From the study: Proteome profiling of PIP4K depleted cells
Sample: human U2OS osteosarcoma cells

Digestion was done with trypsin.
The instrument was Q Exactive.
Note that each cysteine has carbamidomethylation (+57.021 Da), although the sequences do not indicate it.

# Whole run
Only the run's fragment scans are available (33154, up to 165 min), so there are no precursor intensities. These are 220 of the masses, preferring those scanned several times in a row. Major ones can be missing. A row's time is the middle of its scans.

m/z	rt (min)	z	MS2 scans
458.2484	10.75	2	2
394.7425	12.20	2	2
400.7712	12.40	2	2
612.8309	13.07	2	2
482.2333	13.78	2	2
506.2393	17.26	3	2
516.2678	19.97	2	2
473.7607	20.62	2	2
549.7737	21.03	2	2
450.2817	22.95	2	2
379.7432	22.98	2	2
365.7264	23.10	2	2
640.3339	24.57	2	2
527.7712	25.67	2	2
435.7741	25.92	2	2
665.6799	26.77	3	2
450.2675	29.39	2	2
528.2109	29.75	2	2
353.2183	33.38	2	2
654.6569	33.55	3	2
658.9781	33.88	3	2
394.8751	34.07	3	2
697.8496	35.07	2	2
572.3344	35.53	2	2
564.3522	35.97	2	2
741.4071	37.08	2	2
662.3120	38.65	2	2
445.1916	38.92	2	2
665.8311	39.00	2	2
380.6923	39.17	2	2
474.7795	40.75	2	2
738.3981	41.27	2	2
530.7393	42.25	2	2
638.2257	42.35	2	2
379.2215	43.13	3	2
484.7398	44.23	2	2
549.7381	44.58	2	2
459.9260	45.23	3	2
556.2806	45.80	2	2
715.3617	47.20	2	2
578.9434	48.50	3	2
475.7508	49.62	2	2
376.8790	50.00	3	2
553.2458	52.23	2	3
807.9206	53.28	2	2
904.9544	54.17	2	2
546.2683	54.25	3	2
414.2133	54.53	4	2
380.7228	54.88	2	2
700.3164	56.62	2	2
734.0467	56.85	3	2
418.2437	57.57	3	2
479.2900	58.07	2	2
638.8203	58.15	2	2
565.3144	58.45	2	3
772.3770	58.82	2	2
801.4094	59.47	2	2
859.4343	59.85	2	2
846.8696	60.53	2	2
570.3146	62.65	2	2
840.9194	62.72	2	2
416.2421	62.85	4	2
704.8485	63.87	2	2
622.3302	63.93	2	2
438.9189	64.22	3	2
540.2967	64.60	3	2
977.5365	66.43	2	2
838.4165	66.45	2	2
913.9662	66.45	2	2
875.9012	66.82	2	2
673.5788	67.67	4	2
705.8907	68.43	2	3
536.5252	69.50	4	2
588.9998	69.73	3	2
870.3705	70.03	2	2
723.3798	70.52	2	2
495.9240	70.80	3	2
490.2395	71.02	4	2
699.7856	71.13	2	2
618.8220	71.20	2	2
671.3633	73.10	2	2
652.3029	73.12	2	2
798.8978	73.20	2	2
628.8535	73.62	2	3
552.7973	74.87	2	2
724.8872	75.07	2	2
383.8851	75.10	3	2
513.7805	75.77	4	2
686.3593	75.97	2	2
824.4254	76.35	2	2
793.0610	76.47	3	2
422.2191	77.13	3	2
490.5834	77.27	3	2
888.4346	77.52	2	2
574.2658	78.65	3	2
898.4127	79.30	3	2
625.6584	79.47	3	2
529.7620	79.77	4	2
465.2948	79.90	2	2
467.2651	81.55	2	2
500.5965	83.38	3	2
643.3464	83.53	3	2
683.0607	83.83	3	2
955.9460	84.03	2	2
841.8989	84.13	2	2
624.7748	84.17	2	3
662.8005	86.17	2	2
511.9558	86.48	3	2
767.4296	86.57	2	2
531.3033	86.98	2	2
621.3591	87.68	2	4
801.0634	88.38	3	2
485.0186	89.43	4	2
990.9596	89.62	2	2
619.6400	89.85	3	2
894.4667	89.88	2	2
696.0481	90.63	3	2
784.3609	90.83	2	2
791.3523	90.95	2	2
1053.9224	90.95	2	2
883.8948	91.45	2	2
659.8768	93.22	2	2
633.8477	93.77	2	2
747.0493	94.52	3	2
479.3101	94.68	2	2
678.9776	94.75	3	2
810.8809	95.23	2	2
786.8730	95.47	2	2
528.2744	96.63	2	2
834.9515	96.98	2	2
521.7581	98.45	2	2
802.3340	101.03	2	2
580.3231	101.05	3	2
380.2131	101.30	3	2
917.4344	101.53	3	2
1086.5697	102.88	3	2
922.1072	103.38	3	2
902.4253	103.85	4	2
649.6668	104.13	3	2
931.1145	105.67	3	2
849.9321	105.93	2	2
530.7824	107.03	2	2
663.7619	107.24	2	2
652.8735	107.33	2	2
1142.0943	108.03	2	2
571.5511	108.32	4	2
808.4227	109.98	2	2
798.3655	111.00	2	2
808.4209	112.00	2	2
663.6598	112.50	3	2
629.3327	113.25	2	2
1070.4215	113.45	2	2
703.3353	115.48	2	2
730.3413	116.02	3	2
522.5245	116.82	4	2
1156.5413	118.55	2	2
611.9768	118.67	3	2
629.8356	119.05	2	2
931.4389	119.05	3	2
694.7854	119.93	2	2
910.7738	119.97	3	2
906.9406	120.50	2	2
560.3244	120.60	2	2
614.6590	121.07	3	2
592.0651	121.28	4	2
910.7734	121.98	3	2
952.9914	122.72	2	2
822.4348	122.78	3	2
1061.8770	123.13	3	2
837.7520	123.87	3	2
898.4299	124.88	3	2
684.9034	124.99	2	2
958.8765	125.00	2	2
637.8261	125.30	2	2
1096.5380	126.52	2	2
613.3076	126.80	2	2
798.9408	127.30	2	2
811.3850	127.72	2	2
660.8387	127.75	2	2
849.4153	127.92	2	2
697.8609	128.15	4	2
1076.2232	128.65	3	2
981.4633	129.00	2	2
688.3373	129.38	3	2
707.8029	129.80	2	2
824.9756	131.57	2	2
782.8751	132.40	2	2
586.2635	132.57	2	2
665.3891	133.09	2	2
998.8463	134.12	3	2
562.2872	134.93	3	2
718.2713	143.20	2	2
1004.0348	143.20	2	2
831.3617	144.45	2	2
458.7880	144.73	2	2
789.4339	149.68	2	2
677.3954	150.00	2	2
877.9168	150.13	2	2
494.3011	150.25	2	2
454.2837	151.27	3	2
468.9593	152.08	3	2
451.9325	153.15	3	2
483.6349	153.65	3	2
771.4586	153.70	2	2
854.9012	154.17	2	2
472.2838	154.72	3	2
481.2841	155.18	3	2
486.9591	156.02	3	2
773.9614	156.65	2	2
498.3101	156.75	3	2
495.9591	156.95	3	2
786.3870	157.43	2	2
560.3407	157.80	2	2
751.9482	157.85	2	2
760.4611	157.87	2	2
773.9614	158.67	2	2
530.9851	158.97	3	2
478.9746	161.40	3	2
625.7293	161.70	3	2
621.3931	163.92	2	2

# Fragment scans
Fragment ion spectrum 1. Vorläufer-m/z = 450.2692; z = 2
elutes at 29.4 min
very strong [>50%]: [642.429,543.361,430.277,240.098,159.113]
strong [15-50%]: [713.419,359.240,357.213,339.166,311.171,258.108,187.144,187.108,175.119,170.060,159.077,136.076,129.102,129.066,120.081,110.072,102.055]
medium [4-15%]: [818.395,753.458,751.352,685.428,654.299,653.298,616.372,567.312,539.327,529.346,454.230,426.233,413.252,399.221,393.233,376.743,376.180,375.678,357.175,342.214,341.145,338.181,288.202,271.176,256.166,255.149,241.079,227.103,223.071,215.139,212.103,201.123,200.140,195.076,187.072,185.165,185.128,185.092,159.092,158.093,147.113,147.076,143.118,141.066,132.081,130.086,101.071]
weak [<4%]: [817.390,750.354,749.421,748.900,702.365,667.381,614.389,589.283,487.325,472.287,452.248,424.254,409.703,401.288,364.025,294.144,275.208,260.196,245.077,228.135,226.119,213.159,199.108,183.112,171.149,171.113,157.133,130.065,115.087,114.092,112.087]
Candidate: EQVIAALR, probability 0.99
Matched peaks: 175.119 y(1) | 288.202 y(2) | 359.240 y(3) | 430.277 y(4) | 543.361 y(5) | 642.429 y(6) | 258.108 b(2) | 357.175 b(3) | 158.093 y(1)-NH3 | 271.176 y(2)-NH3 | 342.214 y(3)-NH3 | 413.252 y(4)-NH3 | 753.458 y(7)-NH3 | 240.098 b(2)-H2O | 241.079 b(2)-NH3 | 339.166 b(3)-H2O | 452.248 b(4)-H2O | 102.055 a(1) | 157.133 int(IA-CO) | 185.128 int(IA) | 185.165 int(VI-CO) | 200.140 int(QV-CO) | 213.159 int(VI) | 228.135 int(QV) | 256.166 int(IAA) | 101.071 imm(Q) | 112.087 imm(R-NH3)

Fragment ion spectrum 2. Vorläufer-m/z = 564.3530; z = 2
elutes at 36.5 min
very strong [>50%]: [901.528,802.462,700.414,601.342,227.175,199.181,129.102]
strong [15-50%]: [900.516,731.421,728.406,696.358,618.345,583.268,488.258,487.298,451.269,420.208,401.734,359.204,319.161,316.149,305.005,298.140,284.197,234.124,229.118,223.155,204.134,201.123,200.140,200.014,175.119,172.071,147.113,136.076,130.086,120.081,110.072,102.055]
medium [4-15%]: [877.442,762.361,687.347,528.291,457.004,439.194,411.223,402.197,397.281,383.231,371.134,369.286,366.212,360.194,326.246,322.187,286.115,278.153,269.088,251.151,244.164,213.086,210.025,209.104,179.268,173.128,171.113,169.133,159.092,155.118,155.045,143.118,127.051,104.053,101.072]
Candidate: LIVALMKPSR, probability 0.99
Matched peaks: 175.119 y(1) | 359.204 y(3) | 487.298 y(4) | 618.345 y(5) | 731.421 y(6) | 366.212 y(6)++ | 802.462 y(7) | 401.734 y(7)++ | 901.528 y(8) | 451.269 y(8)++ | 227.175 b(2) | 326.246 b(3) | 397.281 b(4) | 199.181 a(2) | 369.286 a(4) | 284.197 int(IVA) | 104.053 imm(M)
Likely co-fragmented peptide: LDSIVIQQGR (2+), giving 229.118 b(2) | 316.149 b(3) | 488.258 y(4) | 601.342 y(5) | 700.414 y(6)

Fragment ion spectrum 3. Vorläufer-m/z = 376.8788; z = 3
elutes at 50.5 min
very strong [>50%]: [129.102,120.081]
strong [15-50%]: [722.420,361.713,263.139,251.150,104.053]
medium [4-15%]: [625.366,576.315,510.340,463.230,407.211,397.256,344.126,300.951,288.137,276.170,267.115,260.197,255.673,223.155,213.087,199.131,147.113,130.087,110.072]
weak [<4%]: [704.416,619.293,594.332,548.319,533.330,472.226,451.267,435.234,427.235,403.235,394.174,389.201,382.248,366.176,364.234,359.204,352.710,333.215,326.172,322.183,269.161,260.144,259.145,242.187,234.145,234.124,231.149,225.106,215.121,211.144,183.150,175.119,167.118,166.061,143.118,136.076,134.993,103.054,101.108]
Candidate: FKMPDLHLK, probability 0.99
Matched peaks: 147.113 y(1) | 260.197 y(2) | 397.256 y(3) | 199.131 y(3)++ | 510.340 y(4) | 255.673 y(4)++ | 625.366 y(5) | 722.420 y(6) | 361.713 y(6)++ | 427.235 y(7)++ | 276.170 b(2) | 407.211 b(3) | 619.293 b(5) | 129.102 y(1)-H2O | 130.087 y(1)-NH3 | 242.187 y(2)-H2O | 352.710 y(6)-H2O++ | 259.145 b(2)-NH3 | 389.201 b(3)-H2O | 213.087 int(PD) | 223.155 int(LH-CO) | 251.150 int(LH) | 260.144 int(KM) | 326.172 int(PDL) | 344.126 int(MPD) | 364.234 int(LHL) | 366.176 int(DLH) | 463.230 int(PDLH) | 472.226 int(KMPD) | 576.315 int(PDLHL) | 101.108 imm(K) | 104.053 imm(M) | 110.072 imm(H) | 120.081 imm(F)

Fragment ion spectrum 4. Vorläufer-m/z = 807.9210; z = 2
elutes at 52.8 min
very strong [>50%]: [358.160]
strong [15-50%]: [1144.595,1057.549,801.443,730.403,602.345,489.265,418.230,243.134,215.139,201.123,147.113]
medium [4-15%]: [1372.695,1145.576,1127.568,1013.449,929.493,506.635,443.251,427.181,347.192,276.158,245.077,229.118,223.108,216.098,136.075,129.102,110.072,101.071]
Candidate: IEDLSQQAQLAAAEK, probability 0.99
Matched peaks: 147.113 y(1) | 276.158 y(2) | 347.192 y(3) | 418.230 y(4) | 489.265 y(5) | 602.345 y(6) | 730.403 y(7) | 801.443 y(8) | 929.493 y(9) | 1057.549 y(10) | 1144.595 y(11) | 1372.695 y(13) | 243.134 b(2) | 358.160 b(3) | 129.102 y(1)-H2O | 1127.568 y(11)-NH3 | 215.139 a(2) | 201.123 int(LS) | 216.098 int(SQ) | 229.118 int(DL) | 245.077 int(ED) | 101.071 imm(Q)

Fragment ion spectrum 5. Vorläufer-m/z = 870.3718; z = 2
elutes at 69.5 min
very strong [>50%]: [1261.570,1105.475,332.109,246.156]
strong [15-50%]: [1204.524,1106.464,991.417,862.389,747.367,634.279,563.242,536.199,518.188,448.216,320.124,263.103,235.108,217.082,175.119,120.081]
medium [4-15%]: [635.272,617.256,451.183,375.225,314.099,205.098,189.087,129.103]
Candidate: SEDFGVNEDLADSDAR, probability 0.99
Matched peaks: 175.119 y(1) | 246.156 y(2) | 448.216 y(4) | 563.242 y(5) | 634.279 y(6) | 747.367 y(7) | 862.389 y(8) | 1105.475 y(10) | 1261.570 y(12) | 217.082 b(2) | 332.109 b(3) | 536.199 b(5) | 635.272 b(6) | 1106.464 b(10) | 314.099 b(3)-H2O | 518.188 b(5)-H2O | 617.256 b(6)-H2O | 189.087 a(2) | 205.098 int(FG) | 235.108 int(DF-CO) | 263.103 int(DF) | 320.124 int(DFG) | 120.081 imm(F)

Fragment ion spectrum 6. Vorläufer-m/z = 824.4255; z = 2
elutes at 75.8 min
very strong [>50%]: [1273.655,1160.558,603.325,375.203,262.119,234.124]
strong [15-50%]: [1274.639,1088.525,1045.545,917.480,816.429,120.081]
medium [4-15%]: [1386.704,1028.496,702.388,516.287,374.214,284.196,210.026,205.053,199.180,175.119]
Candidate: NFILDQTNVSAAAQR, probability 0.99
Matched peaks: 175.119 y(1) | 374.214 y(3) | 516.287 y(5) | 702.388 y(7) | 816.429 y(8) | 917.480 y(9) | 1160.558 y(11) | 1273.655 y(12) | 262.119 b(2) | 375.203 b(3) | 1274.639 b(12) | 1028.496 b(9)-NH3 | 234.124 a(2) | 120.081 imm(F)

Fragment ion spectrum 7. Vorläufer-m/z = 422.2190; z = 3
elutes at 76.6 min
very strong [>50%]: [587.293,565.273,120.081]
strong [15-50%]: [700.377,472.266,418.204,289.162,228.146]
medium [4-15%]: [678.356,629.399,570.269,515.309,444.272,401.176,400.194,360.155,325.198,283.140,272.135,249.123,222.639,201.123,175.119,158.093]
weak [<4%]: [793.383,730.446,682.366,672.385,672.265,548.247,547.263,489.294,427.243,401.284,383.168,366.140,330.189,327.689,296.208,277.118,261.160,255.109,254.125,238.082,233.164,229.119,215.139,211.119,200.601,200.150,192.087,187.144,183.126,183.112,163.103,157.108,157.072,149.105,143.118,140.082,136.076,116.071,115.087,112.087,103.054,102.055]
Candidate: RAPFDLFENR, probability 0.99
Matched peaks: 175.119 y(1) | 289.162 y(2) | 418.204 y(3) | 565.273 y(4) | 283.140 y(4)++ | 678.356 y(5) | 793.383 y(6) | 228.146 b(2) | 325.198 b(3) | 163.103 b(3)++ | 472.266 b(4) | 587.293 b(5) | 700.377 b(6) | 157.108 y(1)-H2O | 158.093 y(1)-NH3 | 272.135 y(2)-NH3 | 400.194 y(3)-H2O | 401.176 y(3)-NH3 | 200.601 y(3)-H2O++ | 547.263 y(4)-H2O | 548.247 y(4)-NH3 | 211.119 b(2)-NH3 | 570.269 b(5)-NH3 | 682.366 b(6)-H2O | 200.150 a(2) | 444.272 a(4) | 672.385 a(6) | 201.123 int(DL-CO) | 229.119 int(DL) | 233.164 int(LF-CO) | 249.123 int(FE-CO) | 261.160 int(LF) | 277.118 int(FE) | 360.155 int(PFD) | 102.055 imm(E) | 112.087 imm(R-NH3) | 120.081 imm(F)

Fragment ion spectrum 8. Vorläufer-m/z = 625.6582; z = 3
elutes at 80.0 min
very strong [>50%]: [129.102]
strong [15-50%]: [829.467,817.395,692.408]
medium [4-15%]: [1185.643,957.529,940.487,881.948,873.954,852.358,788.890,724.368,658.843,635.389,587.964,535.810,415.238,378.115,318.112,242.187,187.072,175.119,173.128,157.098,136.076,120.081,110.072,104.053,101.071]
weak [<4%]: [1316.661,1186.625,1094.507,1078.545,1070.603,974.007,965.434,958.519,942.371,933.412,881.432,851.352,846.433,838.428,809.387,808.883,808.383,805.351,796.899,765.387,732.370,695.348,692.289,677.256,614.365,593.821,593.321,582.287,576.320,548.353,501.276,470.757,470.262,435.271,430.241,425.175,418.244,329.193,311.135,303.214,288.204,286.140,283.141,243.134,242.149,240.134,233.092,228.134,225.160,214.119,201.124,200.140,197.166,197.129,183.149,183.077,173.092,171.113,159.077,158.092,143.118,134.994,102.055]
Candidate: LKGEMMDLQHGSLFLR, probability 0.99
Matched peaks: 175.119 y(1) | 288.204 y(2) | 435.271 y(3) | 548.353 y(4) | 635.389 y(5) | 692.408 y(6) | 829.467 y(7) | 415.238 y(7)++ | 957.529 y(8) | 1070.603 y(9) | 535.810 y(9)++ | 1185.643 y(10) | 593.321 y(10)++ | 1316.661 y(11) | 658.843 y(11)++ | 724.368 y(12)++ | 788.890 y(13)++ | 817.395 y(14)++ | 881.432 y(15)++ | 587.964 y(15)+++ | 242.187 b(2) | 805.351 b(7) | 158.092 y(1)-NH3 | 418.244 y(3)-NH3 | 470.262 y(8)-H2O++ | 470.757 y(8)-NH3++ | 808.383 y(14)-H2O++ | 808.883 y(14)-NH3++ | 225.160 b(2)-NH3 | 159.077 int(GE-CO) | 173.128 int(SL-CO) | 187.072 int(GE) | 201.124 int(SL) | 242.149 int(LQ) | 318.112 int(GEM) | 378.115 int(MMD) | 101.071 imm(Q) | 102.055 imm(E) | 104.053 imm(M) | 110.072 imm(H) | 120.081 imm(F) | 593.821 y(10)++ M+1 | 809.387 y(14)-NH3++ M+1

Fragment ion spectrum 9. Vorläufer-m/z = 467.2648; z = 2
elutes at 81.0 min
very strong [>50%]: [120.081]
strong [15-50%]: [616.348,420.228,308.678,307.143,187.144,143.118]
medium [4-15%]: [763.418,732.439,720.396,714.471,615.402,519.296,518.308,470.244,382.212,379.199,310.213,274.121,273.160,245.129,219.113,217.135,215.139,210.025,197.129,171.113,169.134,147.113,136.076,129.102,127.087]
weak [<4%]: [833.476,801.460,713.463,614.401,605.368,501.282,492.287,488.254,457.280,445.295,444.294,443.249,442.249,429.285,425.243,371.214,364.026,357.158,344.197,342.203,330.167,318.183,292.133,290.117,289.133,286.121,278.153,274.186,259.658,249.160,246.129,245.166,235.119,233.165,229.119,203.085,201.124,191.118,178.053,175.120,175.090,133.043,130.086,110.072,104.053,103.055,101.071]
Candidate: GIFPVLCK, probability 0.99
Matched peaks: 147.113 y(1) | 307.143 y(2) | 420.228 y(3) | 519.296 y(4) | 616.348 y(5) | 308.678 y(5)++ | 763.418 y(6) | 382.212 y(6)++ | 171.113 b(2) | 318.183 b(3) | 129.102 y(1)-H2O | 130.086 y(1)-NH3 | 289.133 y(2)-H2O | 290.117 y(2)-NH3 | 501.282 y(4)-H2O | 143.118 a(2) | 169.134 int(PV-CO) | 197.129 int(PV) | 217.135 int(FP-CO) | 245.129 int(FP) | 246.129 int(LC-CO) | 274.121 int(LC) | 310.213 int(PVL) | 344.197 int(FPV) | 457.280 int(IFPV) | 470.244 int(PVLC) | 120.081 imm(F) | 133.043 imm(C(cam))

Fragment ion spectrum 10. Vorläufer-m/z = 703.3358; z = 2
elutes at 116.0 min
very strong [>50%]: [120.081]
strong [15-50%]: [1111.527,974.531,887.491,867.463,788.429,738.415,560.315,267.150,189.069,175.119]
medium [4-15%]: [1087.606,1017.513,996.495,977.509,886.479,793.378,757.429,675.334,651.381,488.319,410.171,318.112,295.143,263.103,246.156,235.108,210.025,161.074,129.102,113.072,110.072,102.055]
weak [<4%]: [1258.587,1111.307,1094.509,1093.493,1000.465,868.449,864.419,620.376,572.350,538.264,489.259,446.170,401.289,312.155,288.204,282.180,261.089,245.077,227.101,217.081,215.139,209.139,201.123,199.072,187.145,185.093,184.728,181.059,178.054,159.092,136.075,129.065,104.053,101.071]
Candidate: FFDEESYSLLR, probability 0.99
Matched peaks: 175.119 y(1) | 288.204 y(2) | 401.289 y(3) | 488.319 y(4) | 651.381 y(5) | 738.415 y(6) | 867.463 y(7) | 996.495 y(8) | 1111.527 y(9) | 1258.587 y(10) | 295.143 b(2) | 410.171 b(3) | 1094.509 y(9)-NH3 | 267.150 a(2) | 199.072 int(ES-H2O) | 201.123 int(SL) | 217.081 int(ES) | 235.108 int(FD-CO) | 245.077 int(DE) | 263.103 int(FD) | 102.055 imm(E) | 120.081 imm(F) | 136.075 imm(Y)

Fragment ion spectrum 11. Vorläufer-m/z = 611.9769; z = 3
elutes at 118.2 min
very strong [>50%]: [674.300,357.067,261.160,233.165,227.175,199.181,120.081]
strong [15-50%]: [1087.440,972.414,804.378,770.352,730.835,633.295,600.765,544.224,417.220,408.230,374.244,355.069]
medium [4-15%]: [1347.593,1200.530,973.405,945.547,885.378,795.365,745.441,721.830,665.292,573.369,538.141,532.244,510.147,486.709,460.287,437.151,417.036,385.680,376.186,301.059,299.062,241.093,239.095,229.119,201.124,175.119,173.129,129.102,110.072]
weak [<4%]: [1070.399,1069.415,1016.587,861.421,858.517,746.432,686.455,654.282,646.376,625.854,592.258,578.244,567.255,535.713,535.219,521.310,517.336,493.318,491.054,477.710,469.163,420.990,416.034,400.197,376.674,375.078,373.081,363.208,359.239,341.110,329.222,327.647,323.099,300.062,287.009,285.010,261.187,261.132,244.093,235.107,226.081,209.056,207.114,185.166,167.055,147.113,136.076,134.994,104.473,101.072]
Candidate: ILFIFIDSDHTDNQR, probability 0.99
Matched peaks: 175.119 y(1) | 417.220 y(3) | 532.244 y(4) | 633.295 y(5) | 770.352 y(6) | 385.680 y(6)++ | 885.378 y(7) | 972.414 y(8) | 486.709 y(8)++ | 1087.440 y(9) | 544.224 y(9)++ | 1200.530 y(10) | 600.765 y(10)++ | 1347.593 y(11) | 674.300 y(11)++ | 730.835 y(12)++ | 804.378 y(13)++ | 227.175 b(2) | 374.244 b(3) | 400.197 y(3)-NH3 | 376.674 y(6)-H2O++ | 477.710 y(8)-H2O++ | 535.219 y(9)-H2O++ | 535.713 y(9)-NH3++ | 592.258 y(10)-NH3++ | 665.292 y(11)-H2O++ | 721.830 y(12)-H2O++ | 795.365 y(13)-H2O++ | 199.181 a(2) | 201.124 int(ID-CO) | 229.119 int(ID) | 233.165 int(LF-CO) | 261.160 int(LF) | 376.186 int(FID) | 408.230 int(FIF) | 521.310 int(LFIF) | 101.072 imm(Q) | 110.072 imm(H) | 120.081 imm(F)

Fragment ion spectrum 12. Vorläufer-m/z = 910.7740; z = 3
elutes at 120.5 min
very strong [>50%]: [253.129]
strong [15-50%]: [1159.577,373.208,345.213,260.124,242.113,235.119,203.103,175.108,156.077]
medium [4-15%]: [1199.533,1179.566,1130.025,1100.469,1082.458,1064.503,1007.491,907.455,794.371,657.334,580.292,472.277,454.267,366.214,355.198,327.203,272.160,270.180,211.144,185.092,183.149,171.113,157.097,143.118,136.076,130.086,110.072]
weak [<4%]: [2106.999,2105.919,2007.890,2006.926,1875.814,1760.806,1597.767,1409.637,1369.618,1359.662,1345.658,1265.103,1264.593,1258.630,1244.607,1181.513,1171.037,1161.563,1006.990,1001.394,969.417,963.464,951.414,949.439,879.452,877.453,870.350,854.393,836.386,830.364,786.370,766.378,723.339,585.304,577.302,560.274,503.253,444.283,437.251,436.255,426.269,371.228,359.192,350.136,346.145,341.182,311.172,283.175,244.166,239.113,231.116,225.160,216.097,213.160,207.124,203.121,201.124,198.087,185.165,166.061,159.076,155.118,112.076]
Candidate: TTGIVMDSGDGVTHTVPIYEGYALPH, probability 0.99
Matched peaks: 156.077 y(1) | 253.129 y(2) | 366.214 y(3) | 437.251 y(4) | 657.334 y(6) | 786.370 y(7) | 949.439 y(8) | 1159.577 y(10) | 580.292 y(10)++ | 877.453 y(16)++ | 963.464 y(18)++ | 1006.990 y(19)++ | 1064.503 y(20)++ | 1130.025 y(21)++ | 1179.566 y(22)++ | 203.103 b(2) | 260.124 b(3) | 373.208 b(4) | 472.277 b(5) | 235.119 y(2)-H2O | 185.092 b(2)-H2O | 242.113 b(3)-H2O | 355.198 b(4)-H2O | 454.267 b(5)-H2O | 585.304 b(6)-H2O | 175.108 a(2) | 345.213 a(4) | 444.283 a(5) | 143.118 int(GI-CO) | 157.097 int(GV) | 159.076 int(TG) | 171.113 int(GI) | 183.149 int(PI-CO) | 185.165 int(IV-CO) | 201.124 int(VT) | 203.121 int(VM-CO) | 211.144 int(PI) | 213.160 int(IV) | 231.116 int(VM) | 239.113 int(TH) | 270.180 int(GIV) | 272.160 int(TGI) | 346.145 int(VMD) | 350.136 int(YEG) | 371.228 int(TGIV) | 503.253 int(PIYE) | 560.274 int(PIYEG) | 723.339 int(PIYEGY) | 110.072 imm(H) | 136.076 imm(Y) | 1007.491 y(19)++ M+1

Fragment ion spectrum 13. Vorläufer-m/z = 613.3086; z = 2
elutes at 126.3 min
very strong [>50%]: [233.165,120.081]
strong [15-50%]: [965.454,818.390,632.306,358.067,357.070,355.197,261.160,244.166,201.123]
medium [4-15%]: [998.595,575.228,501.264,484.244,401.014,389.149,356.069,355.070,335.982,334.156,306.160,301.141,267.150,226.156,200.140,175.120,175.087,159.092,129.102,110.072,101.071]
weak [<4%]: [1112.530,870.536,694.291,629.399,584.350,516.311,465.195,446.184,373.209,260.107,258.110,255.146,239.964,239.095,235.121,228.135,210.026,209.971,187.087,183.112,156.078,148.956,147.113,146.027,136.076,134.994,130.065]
Candidate: LFFWMQEPK, probability 0.99
Matched peaks: 147.113 y(1) | 244.166 y(2) | 373.209 y(3) | 501.264 y(4) | 632.306 y(5) | 818.390 y(6) | 965.454 y(7) | 1112.530 y(8) | 261.160 b(2) | 129.102 y(1)-H2O | 226.156 y(2)-H2O | 355.197 y(3)-H2O | 484.244 y(4)-NH3 | 233.165 a(2) | 258.110 int(QE) | 260.107 int(MQ) | 306.160 int(FW-CO) | 334.156 int(FW) | 389.149 int(MQE) | 446.184 int(WMQ) | 465.195 int(FWM) | 575.228 int(WMQE) | 101.071 imm(Q) | 120.081 imm(F) | 159.092 imm(W)

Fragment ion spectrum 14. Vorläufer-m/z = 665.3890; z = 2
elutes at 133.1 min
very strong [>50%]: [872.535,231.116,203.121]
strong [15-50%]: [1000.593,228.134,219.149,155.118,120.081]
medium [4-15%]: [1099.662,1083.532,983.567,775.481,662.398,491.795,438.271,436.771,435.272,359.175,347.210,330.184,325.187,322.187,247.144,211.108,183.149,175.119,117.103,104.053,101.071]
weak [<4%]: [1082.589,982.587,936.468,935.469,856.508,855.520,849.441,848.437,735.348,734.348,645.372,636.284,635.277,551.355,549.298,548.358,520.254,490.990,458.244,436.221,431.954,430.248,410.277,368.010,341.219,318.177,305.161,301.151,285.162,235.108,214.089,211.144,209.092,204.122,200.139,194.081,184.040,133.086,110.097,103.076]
Candidate: VMVQPINLIFR, probability 0.99
Matched peaks: 175.119 y(1) | 322.187 y(2) | 435.272 y(3) | 548.358 y(4) | 662.398 y(5) | 775.481 y(6) | 872.535 y(7) | 436.771 y(7)++ | 1000.593 y(8) | 1099.662 y(9) | 231.116 b(2) | 330.184 b(3) | 458.244 b(4) | 305.161 y(2)-NH3 | 645.372 y(5)-NH3 | 983.567 y(8)-NH3 | 203.121 a(2) | 430.248 a(4) | 183.149 int(PI-CO) | 200.139 int(VQ-CO) | 211.144 int(PI) | 228.134 int(VQ) | 325.187 int(VQP) | 341.219 int(INL) | 359.175 int(MVQ) | 438.271 int(VQPI) | 551.355 int(PINLI) | 101.071 imm(Q) | 104.053 imm(M) | 120.081 imm(F) | 204.122 a(2) M+1

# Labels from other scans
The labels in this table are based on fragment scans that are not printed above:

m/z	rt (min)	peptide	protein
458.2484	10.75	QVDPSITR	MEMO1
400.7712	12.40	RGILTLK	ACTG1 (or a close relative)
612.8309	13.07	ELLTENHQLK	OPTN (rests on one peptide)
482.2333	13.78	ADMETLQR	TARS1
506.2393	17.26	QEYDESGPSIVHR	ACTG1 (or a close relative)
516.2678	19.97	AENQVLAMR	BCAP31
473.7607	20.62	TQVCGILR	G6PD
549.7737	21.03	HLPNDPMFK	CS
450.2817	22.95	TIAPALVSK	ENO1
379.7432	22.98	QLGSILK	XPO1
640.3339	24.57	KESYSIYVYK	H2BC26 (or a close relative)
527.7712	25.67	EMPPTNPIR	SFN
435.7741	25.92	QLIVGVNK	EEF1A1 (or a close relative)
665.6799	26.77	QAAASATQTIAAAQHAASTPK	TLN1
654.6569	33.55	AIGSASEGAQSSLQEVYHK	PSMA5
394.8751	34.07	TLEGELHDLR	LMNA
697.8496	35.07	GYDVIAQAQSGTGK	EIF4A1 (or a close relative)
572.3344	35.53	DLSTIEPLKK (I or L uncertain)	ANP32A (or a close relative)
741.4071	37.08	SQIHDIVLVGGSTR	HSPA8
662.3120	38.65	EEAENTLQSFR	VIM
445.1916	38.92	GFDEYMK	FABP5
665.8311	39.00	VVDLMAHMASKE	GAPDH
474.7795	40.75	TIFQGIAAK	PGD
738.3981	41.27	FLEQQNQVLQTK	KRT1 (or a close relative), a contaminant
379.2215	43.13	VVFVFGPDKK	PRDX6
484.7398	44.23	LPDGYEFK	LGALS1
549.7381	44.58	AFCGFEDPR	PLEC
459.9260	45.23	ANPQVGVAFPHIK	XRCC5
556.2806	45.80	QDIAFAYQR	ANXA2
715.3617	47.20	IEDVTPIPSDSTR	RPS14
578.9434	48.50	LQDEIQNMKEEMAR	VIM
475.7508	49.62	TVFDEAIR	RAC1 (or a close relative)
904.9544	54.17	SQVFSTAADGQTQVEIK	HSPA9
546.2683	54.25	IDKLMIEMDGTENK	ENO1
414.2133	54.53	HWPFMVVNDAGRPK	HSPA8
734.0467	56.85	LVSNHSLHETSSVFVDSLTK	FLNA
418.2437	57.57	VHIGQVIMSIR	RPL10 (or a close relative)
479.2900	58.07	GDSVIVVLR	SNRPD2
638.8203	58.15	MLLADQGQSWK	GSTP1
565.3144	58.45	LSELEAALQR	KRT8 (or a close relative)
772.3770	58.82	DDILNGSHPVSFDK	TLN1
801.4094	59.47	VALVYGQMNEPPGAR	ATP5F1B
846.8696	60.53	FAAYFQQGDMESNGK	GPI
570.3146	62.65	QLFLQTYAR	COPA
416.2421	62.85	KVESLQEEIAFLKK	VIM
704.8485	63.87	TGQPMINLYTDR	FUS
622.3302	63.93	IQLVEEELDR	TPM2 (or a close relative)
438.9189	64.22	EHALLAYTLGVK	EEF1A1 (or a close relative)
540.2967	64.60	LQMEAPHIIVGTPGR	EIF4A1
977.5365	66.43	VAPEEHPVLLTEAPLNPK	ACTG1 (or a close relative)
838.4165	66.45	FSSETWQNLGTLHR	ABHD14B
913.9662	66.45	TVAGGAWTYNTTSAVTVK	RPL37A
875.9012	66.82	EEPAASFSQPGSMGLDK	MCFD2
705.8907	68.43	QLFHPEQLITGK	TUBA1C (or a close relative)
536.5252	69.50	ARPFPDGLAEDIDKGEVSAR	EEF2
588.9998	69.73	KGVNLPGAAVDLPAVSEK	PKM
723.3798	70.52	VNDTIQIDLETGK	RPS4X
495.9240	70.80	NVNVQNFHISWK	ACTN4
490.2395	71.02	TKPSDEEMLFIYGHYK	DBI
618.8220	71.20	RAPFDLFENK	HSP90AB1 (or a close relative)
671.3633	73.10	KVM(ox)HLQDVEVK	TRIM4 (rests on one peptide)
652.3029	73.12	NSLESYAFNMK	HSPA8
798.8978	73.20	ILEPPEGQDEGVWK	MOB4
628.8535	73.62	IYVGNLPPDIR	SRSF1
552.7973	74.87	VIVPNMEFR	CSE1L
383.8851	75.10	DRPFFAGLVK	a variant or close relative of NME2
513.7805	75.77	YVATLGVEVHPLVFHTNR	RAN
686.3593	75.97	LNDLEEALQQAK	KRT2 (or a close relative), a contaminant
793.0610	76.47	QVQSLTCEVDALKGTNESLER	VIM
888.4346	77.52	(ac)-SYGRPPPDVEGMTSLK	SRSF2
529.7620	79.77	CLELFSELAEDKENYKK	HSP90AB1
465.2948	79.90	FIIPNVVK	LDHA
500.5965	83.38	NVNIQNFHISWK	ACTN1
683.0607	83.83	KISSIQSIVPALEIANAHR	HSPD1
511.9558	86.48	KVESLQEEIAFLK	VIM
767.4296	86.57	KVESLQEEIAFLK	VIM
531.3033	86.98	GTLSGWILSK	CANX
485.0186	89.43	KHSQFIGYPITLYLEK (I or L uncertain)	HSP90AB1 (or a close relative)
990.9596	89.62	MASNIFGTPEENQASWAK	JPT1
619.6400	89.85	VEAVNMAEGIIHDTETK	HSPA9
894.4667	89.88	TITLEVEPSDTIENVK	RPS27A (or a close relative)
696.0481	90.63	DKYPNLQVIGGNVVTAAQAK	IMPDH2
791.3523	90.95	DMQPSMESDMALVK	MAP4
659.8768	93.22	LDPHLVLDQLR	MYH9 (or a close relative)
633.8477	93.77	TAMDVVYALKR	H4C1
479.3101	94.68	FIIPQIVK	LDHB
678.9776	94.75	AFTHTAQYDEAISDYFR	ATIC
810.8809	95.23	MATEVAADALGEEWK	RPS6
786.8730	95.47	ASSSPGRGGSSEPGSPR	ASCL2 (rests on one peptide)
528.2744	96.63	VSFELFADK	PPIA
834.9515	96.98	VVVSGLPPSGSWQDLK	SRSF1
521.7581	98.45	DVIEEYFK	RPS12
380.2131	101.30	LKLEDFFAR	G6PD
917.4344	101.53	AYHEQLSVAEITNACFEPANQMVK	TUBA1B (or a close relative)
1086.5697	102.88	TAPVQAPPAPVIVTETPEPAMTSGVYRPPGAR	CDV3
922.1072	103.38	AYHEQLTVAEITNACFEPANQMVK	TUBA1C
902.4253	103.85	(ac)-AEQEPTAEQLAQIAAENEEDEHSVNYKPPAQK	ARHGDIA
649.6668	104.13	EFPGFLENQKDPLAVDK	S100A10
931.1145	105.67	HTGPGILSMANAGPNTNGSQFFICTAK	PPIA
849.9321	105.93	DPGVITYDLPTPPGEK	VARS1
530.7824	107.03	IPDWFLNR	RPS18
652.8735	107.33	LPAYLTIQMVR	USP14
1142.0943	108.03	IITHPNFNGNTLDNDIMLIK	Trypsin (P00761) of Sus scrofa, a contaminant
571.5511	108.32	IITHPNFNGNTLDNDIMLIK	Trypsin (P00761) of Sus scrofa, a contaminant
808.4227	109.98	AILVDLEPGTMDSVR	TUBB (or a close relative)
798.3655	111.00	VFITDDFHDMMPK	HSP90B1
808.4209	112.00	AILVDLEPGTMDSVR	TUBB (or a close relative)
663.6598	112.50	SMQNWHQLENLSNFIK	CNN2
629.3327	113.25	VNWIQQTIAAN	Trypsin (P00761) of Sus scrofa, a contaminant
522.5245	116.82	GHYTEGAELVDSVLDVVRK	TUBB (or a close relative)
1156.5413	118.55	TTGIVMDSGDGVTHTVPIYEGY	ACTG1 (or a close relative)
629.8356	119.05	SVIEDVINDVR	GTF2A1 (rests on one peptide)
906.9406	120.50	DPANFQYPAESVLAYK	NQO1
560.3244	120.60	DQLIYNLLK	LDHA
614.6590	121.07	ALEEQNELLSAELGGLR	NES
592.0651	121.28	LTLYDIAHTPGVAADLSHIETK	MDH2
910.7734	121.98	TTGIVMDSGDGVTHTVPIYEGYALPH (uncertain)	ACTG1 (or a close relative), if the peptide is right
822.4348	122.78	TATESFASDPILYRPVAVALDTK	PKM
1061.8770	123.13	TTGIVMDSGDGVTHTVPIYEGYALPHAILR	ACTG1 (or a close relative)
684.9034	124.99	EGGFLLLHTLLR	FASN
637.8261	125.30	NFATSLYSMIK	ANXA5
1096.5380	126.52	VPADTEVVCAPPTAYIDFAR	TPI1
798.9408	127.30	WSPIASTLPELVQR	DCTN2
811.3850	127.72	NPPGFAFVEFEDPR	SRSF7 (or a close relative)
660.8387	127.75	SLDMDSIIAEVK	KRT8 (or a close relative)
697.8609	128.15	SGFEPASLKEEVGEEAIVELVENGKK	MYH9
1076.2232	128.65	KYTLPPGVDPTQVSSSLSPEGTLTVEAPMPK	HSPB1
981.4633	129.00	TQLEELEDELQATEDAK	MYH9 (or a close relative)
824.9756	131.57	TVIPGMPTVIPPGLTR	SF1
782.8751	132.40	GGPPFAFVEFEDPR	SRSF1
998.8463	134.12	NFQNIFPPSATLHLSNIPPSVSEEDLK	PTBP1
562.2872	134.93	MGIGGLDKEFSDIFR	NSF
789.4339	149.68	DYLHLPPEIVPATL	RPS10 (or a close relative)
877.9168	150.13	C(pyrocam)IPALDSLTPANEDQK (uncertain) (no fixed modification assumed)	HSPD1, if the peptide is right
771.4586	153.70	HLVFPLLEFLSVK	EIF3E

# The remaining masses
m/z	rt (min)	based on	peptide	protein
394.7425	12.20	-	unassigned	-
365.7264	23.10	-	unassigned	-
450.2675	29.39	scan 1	EQVIAALR	RAD23B
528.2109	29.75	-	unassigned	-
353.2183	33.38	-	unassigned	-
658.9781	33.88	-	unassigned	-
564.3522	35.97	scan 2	LIVALMKPSR	ANXA5
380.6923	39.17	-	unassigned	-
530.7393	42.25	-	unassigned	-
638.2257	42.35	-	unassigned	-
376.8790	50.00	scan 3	FKMPDLHLK	AHNAK
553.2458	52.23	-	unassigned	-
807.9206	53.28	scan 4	IEDLSQQAQLAAAEK	NACA
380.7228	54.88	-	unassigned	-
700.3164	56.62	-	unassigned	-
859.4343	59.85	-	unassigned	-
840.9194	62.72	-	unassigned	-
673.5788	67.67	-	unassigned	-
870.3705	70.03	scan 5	SEDFGVNEDLADSDAR	ANXA1
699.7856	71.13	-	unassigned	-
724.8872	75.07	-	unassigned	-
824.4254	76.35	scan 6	NFILDQTNVSAAAQR	HNRNPU
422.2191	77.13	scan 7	RAPFDLFENR	HSP90AA1
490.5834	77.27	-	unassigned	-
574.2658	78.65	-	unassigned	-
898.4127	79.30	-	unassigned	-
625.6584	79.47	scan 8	LKGEMMDLQHGSLFLR	LDHA
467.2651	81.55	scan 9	GIFPVLCK	PKM
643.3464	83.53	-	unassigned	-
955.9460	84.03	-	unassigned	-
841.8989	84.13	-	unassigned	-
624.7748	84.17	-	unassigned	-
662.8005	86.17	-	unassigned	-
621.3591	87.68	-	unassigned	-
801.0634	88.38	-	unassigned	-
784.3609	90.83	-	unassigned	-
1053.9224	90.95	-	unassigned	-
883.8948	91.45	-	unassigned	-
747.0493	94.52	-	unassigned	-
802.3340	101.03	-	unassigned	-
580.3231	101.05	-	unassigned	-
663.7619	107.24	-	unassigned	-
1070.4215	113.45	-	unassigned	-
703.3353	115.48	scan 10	FFDEESYSLLR	SSR4
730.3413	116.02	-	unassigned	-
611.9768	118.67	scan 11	ILFIFIDSDHTDNQR	P4HB
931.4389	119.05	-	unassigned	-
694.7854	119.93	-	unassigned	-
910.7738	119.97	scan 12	TTGIVMDSGDGVTHTVPIYEGYALPH	ACTG1 (or a close relative)
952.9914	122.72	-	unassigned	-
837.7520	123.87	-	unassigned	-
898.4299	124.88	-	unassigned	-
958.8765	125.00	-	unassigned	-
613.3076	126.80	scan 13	LFFWMQEPK	ADRM1
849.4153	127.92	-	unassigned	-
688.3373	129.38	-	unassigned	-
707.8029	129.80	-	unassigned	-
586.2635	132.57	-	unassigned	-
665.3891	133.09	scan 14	VMVQPINLIFR	SNRPE
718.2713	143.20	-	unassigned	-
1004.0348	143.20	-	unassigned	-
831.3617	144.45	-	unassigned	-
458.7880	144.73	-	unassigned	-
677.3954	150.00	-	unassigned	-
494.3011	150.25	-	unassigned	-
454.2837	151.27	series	likely a PEG-type polymer or detergent, in a series with steps of C2H4O	-
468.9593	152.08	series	likely a PEG-type polymer or detergent, in a series with steps of C2H4O	-
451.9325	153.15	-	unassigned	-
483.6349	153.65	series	likely a PEG-type polymer or detergent, in a series with steps of C2H4O	-
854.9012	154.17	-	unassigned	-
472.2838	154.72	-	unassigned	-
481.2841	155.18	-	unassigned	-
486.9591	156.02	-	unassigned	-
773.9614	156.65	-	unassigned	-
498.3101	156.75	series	likely a PEG-type polymer or detergent, in a series with steps of C2H4O	-
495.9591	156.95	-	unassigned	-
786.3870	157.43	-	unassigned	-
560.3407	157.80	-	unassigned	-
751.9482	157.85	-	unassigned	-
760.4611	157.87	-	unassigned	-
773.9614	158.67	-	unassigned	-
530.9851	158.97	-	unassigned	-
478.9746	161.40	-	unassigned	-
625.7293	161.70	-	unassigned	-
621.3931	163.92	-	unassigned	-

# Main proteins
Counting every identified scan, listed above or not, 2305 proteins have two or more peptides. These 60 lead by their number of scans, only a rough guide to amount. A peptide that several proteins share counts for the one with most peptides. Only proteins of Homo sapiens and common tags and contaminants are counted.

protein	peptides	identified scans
Plectin (PLEC, Q15149)	214	275
Neuroblast differentiation-associated protein AHNAK (AHNAK, Q09666)	204	265
Actin, cytoplasmic 2 (ACTG1, P63261)	42	210
Heat shock protein HSP 90-beta (HSP90AB1, P08238)	55	180
Myosin-9 (MYH9, P35579)	104	168
Filamin-A (FLNA, P21333)	98	150
Tubulin beta chain (TUBB, P07437)	39	147
Vimentin (VIM, P08670)	44	127
Fatty acid synthase (FASN, P49327)	82	116
Pyruvate kinase PKM (PKM, P14618)	44	111
Heat shock cognate 71 kDa protein (HSPA8, P11142)	35	108
Filamin-C (FLNC, Q14315)	80	106
Tubulin alpha-1C chain (TUBA1C, Q9BQE3)	32	105
Cytoplasmic dynein 1 heavy chain 1 (DYNC1H1, Q14204)	95	102
DNA-dependent protein kinase catalytic subunit (PRKDC, P78527)	89	99
Elongation factor 1-alpha 1 (EEF1A1, P68104) (or a close relative)	29	99
Alpha-enolase (ENO1, P06733)	31	98
Filamin-B (FLNB, O75369)	81	97
Annexin A2 (ANXA2, P07355)	36	96
Alpha-actinin-1 (ACTN1, P12814)	53	90
Talin-1 (TLN1, Q9Y490)	73	89
Clathrin heavy chain 1 (CLTC, Q00610)	64	89
Glyceraldehyde-3-phosphate dehydrogenase (GAPDH, P04406)	25	89
Spectrin beta chain, non-erythrocytic 1 (SPTBN1, Q01082)	71	84
Histone H4 (H4C1, P62805)	15	81
Elongation factor 2 (EEF2, P13639)	42	73
Spectrin alpha chain, non-erythrocytic 1 (SPTAN1, Q13813)	61	69
60 kDa heat shock protein, mitochondrial (HSPD1, P10809)	39	67
Trypsin (P00761, Sus scrofa), a common contaminant	12	59
Transitional endoplasmic reticulum ATPase (VCP, P55072)	42	58
Endoplasmic reticulum chaperone BiP (HSPA5, P11021)	27	58
Leucine-rich PPR motif-containing protein, mitochondrial (LRPPRC, P42704)	50	55
Beta-galactosidase (lacZ, P00722, Escherichia coli)	42	55
Peptidyl-prolyl cis-trans isomerase A (PPIA, P62937)	15	54
Protein disulfide-isomerase (P4HB, P07237)	27	53
Alpha-actinin-4 (ACTN4, O43707)	32	50
X-ray repair cross-complementing protein 6 (XRCC6, P12956)	33	48
Heat shock protein HSP 90-alpha (HSP90AA1, P07900)	22	48
Ras GTPase-activating-like protein IQGAP1 (IQGAP1, P46940)	44	47
Endoplasmin (HSP90B1, P14625)	31	47
Heterogeneous nuclear ribonucleoprotein K (HNRNPK, P61978)	23	47
L-lactate dehydrogenase A chain (LDHA, P00338)	24	46
Prelamin-A/C (LMNA, P02545)	36	45
Protein disulfide-isomerase A3 (PDIA3, P30101)	30	45
Glucose-6-phosphate 1-dehydrogenase (G6PD, P11413)	30	45
Probable ATP-dependent RNA helicase DDX5 (DDX5, P17844)	28	45
Keratin, type II cytoskeletal 8 (KRT8, P05787)	25	45
Serpin H1 (SERPINH1, P50454)	25	44
Bifunctional glutamate/proline--tRNA ligase (EPRS1, P07814)	36	43
Heat shock 70 kDa protein 4 (HSPA4, P34932)	32	43
Fructose-bisphosphate aldolase A (ALDOA, P04075)	25	43
Microtubule-associated protein 4 (MAP4, P27816)	33	42
Vinculin (VCL, P18206)	36	40
ATP-dependent RNA helicase A (DHX9, Q08211)	32	40
C-1-tetrahydrofolate synthase, cytoplasmic (MTHFD1, P11586)	31	40
Stress-70 protein, mitochondrial (HSPA9, P38646)	23	40
Ubiquitin-like modifier-activating enzyme 1 (UBA1, P22314)	30	39
Rab GDP dissociation inhibitor beta (GDI2, P50395)	28	39
Heterogeneous nuclear ribonucleoprotein U (HNRNPU, Q00839)	26	39
Phosphoglycerate kinase 1 (PGK1, P00558)	24	39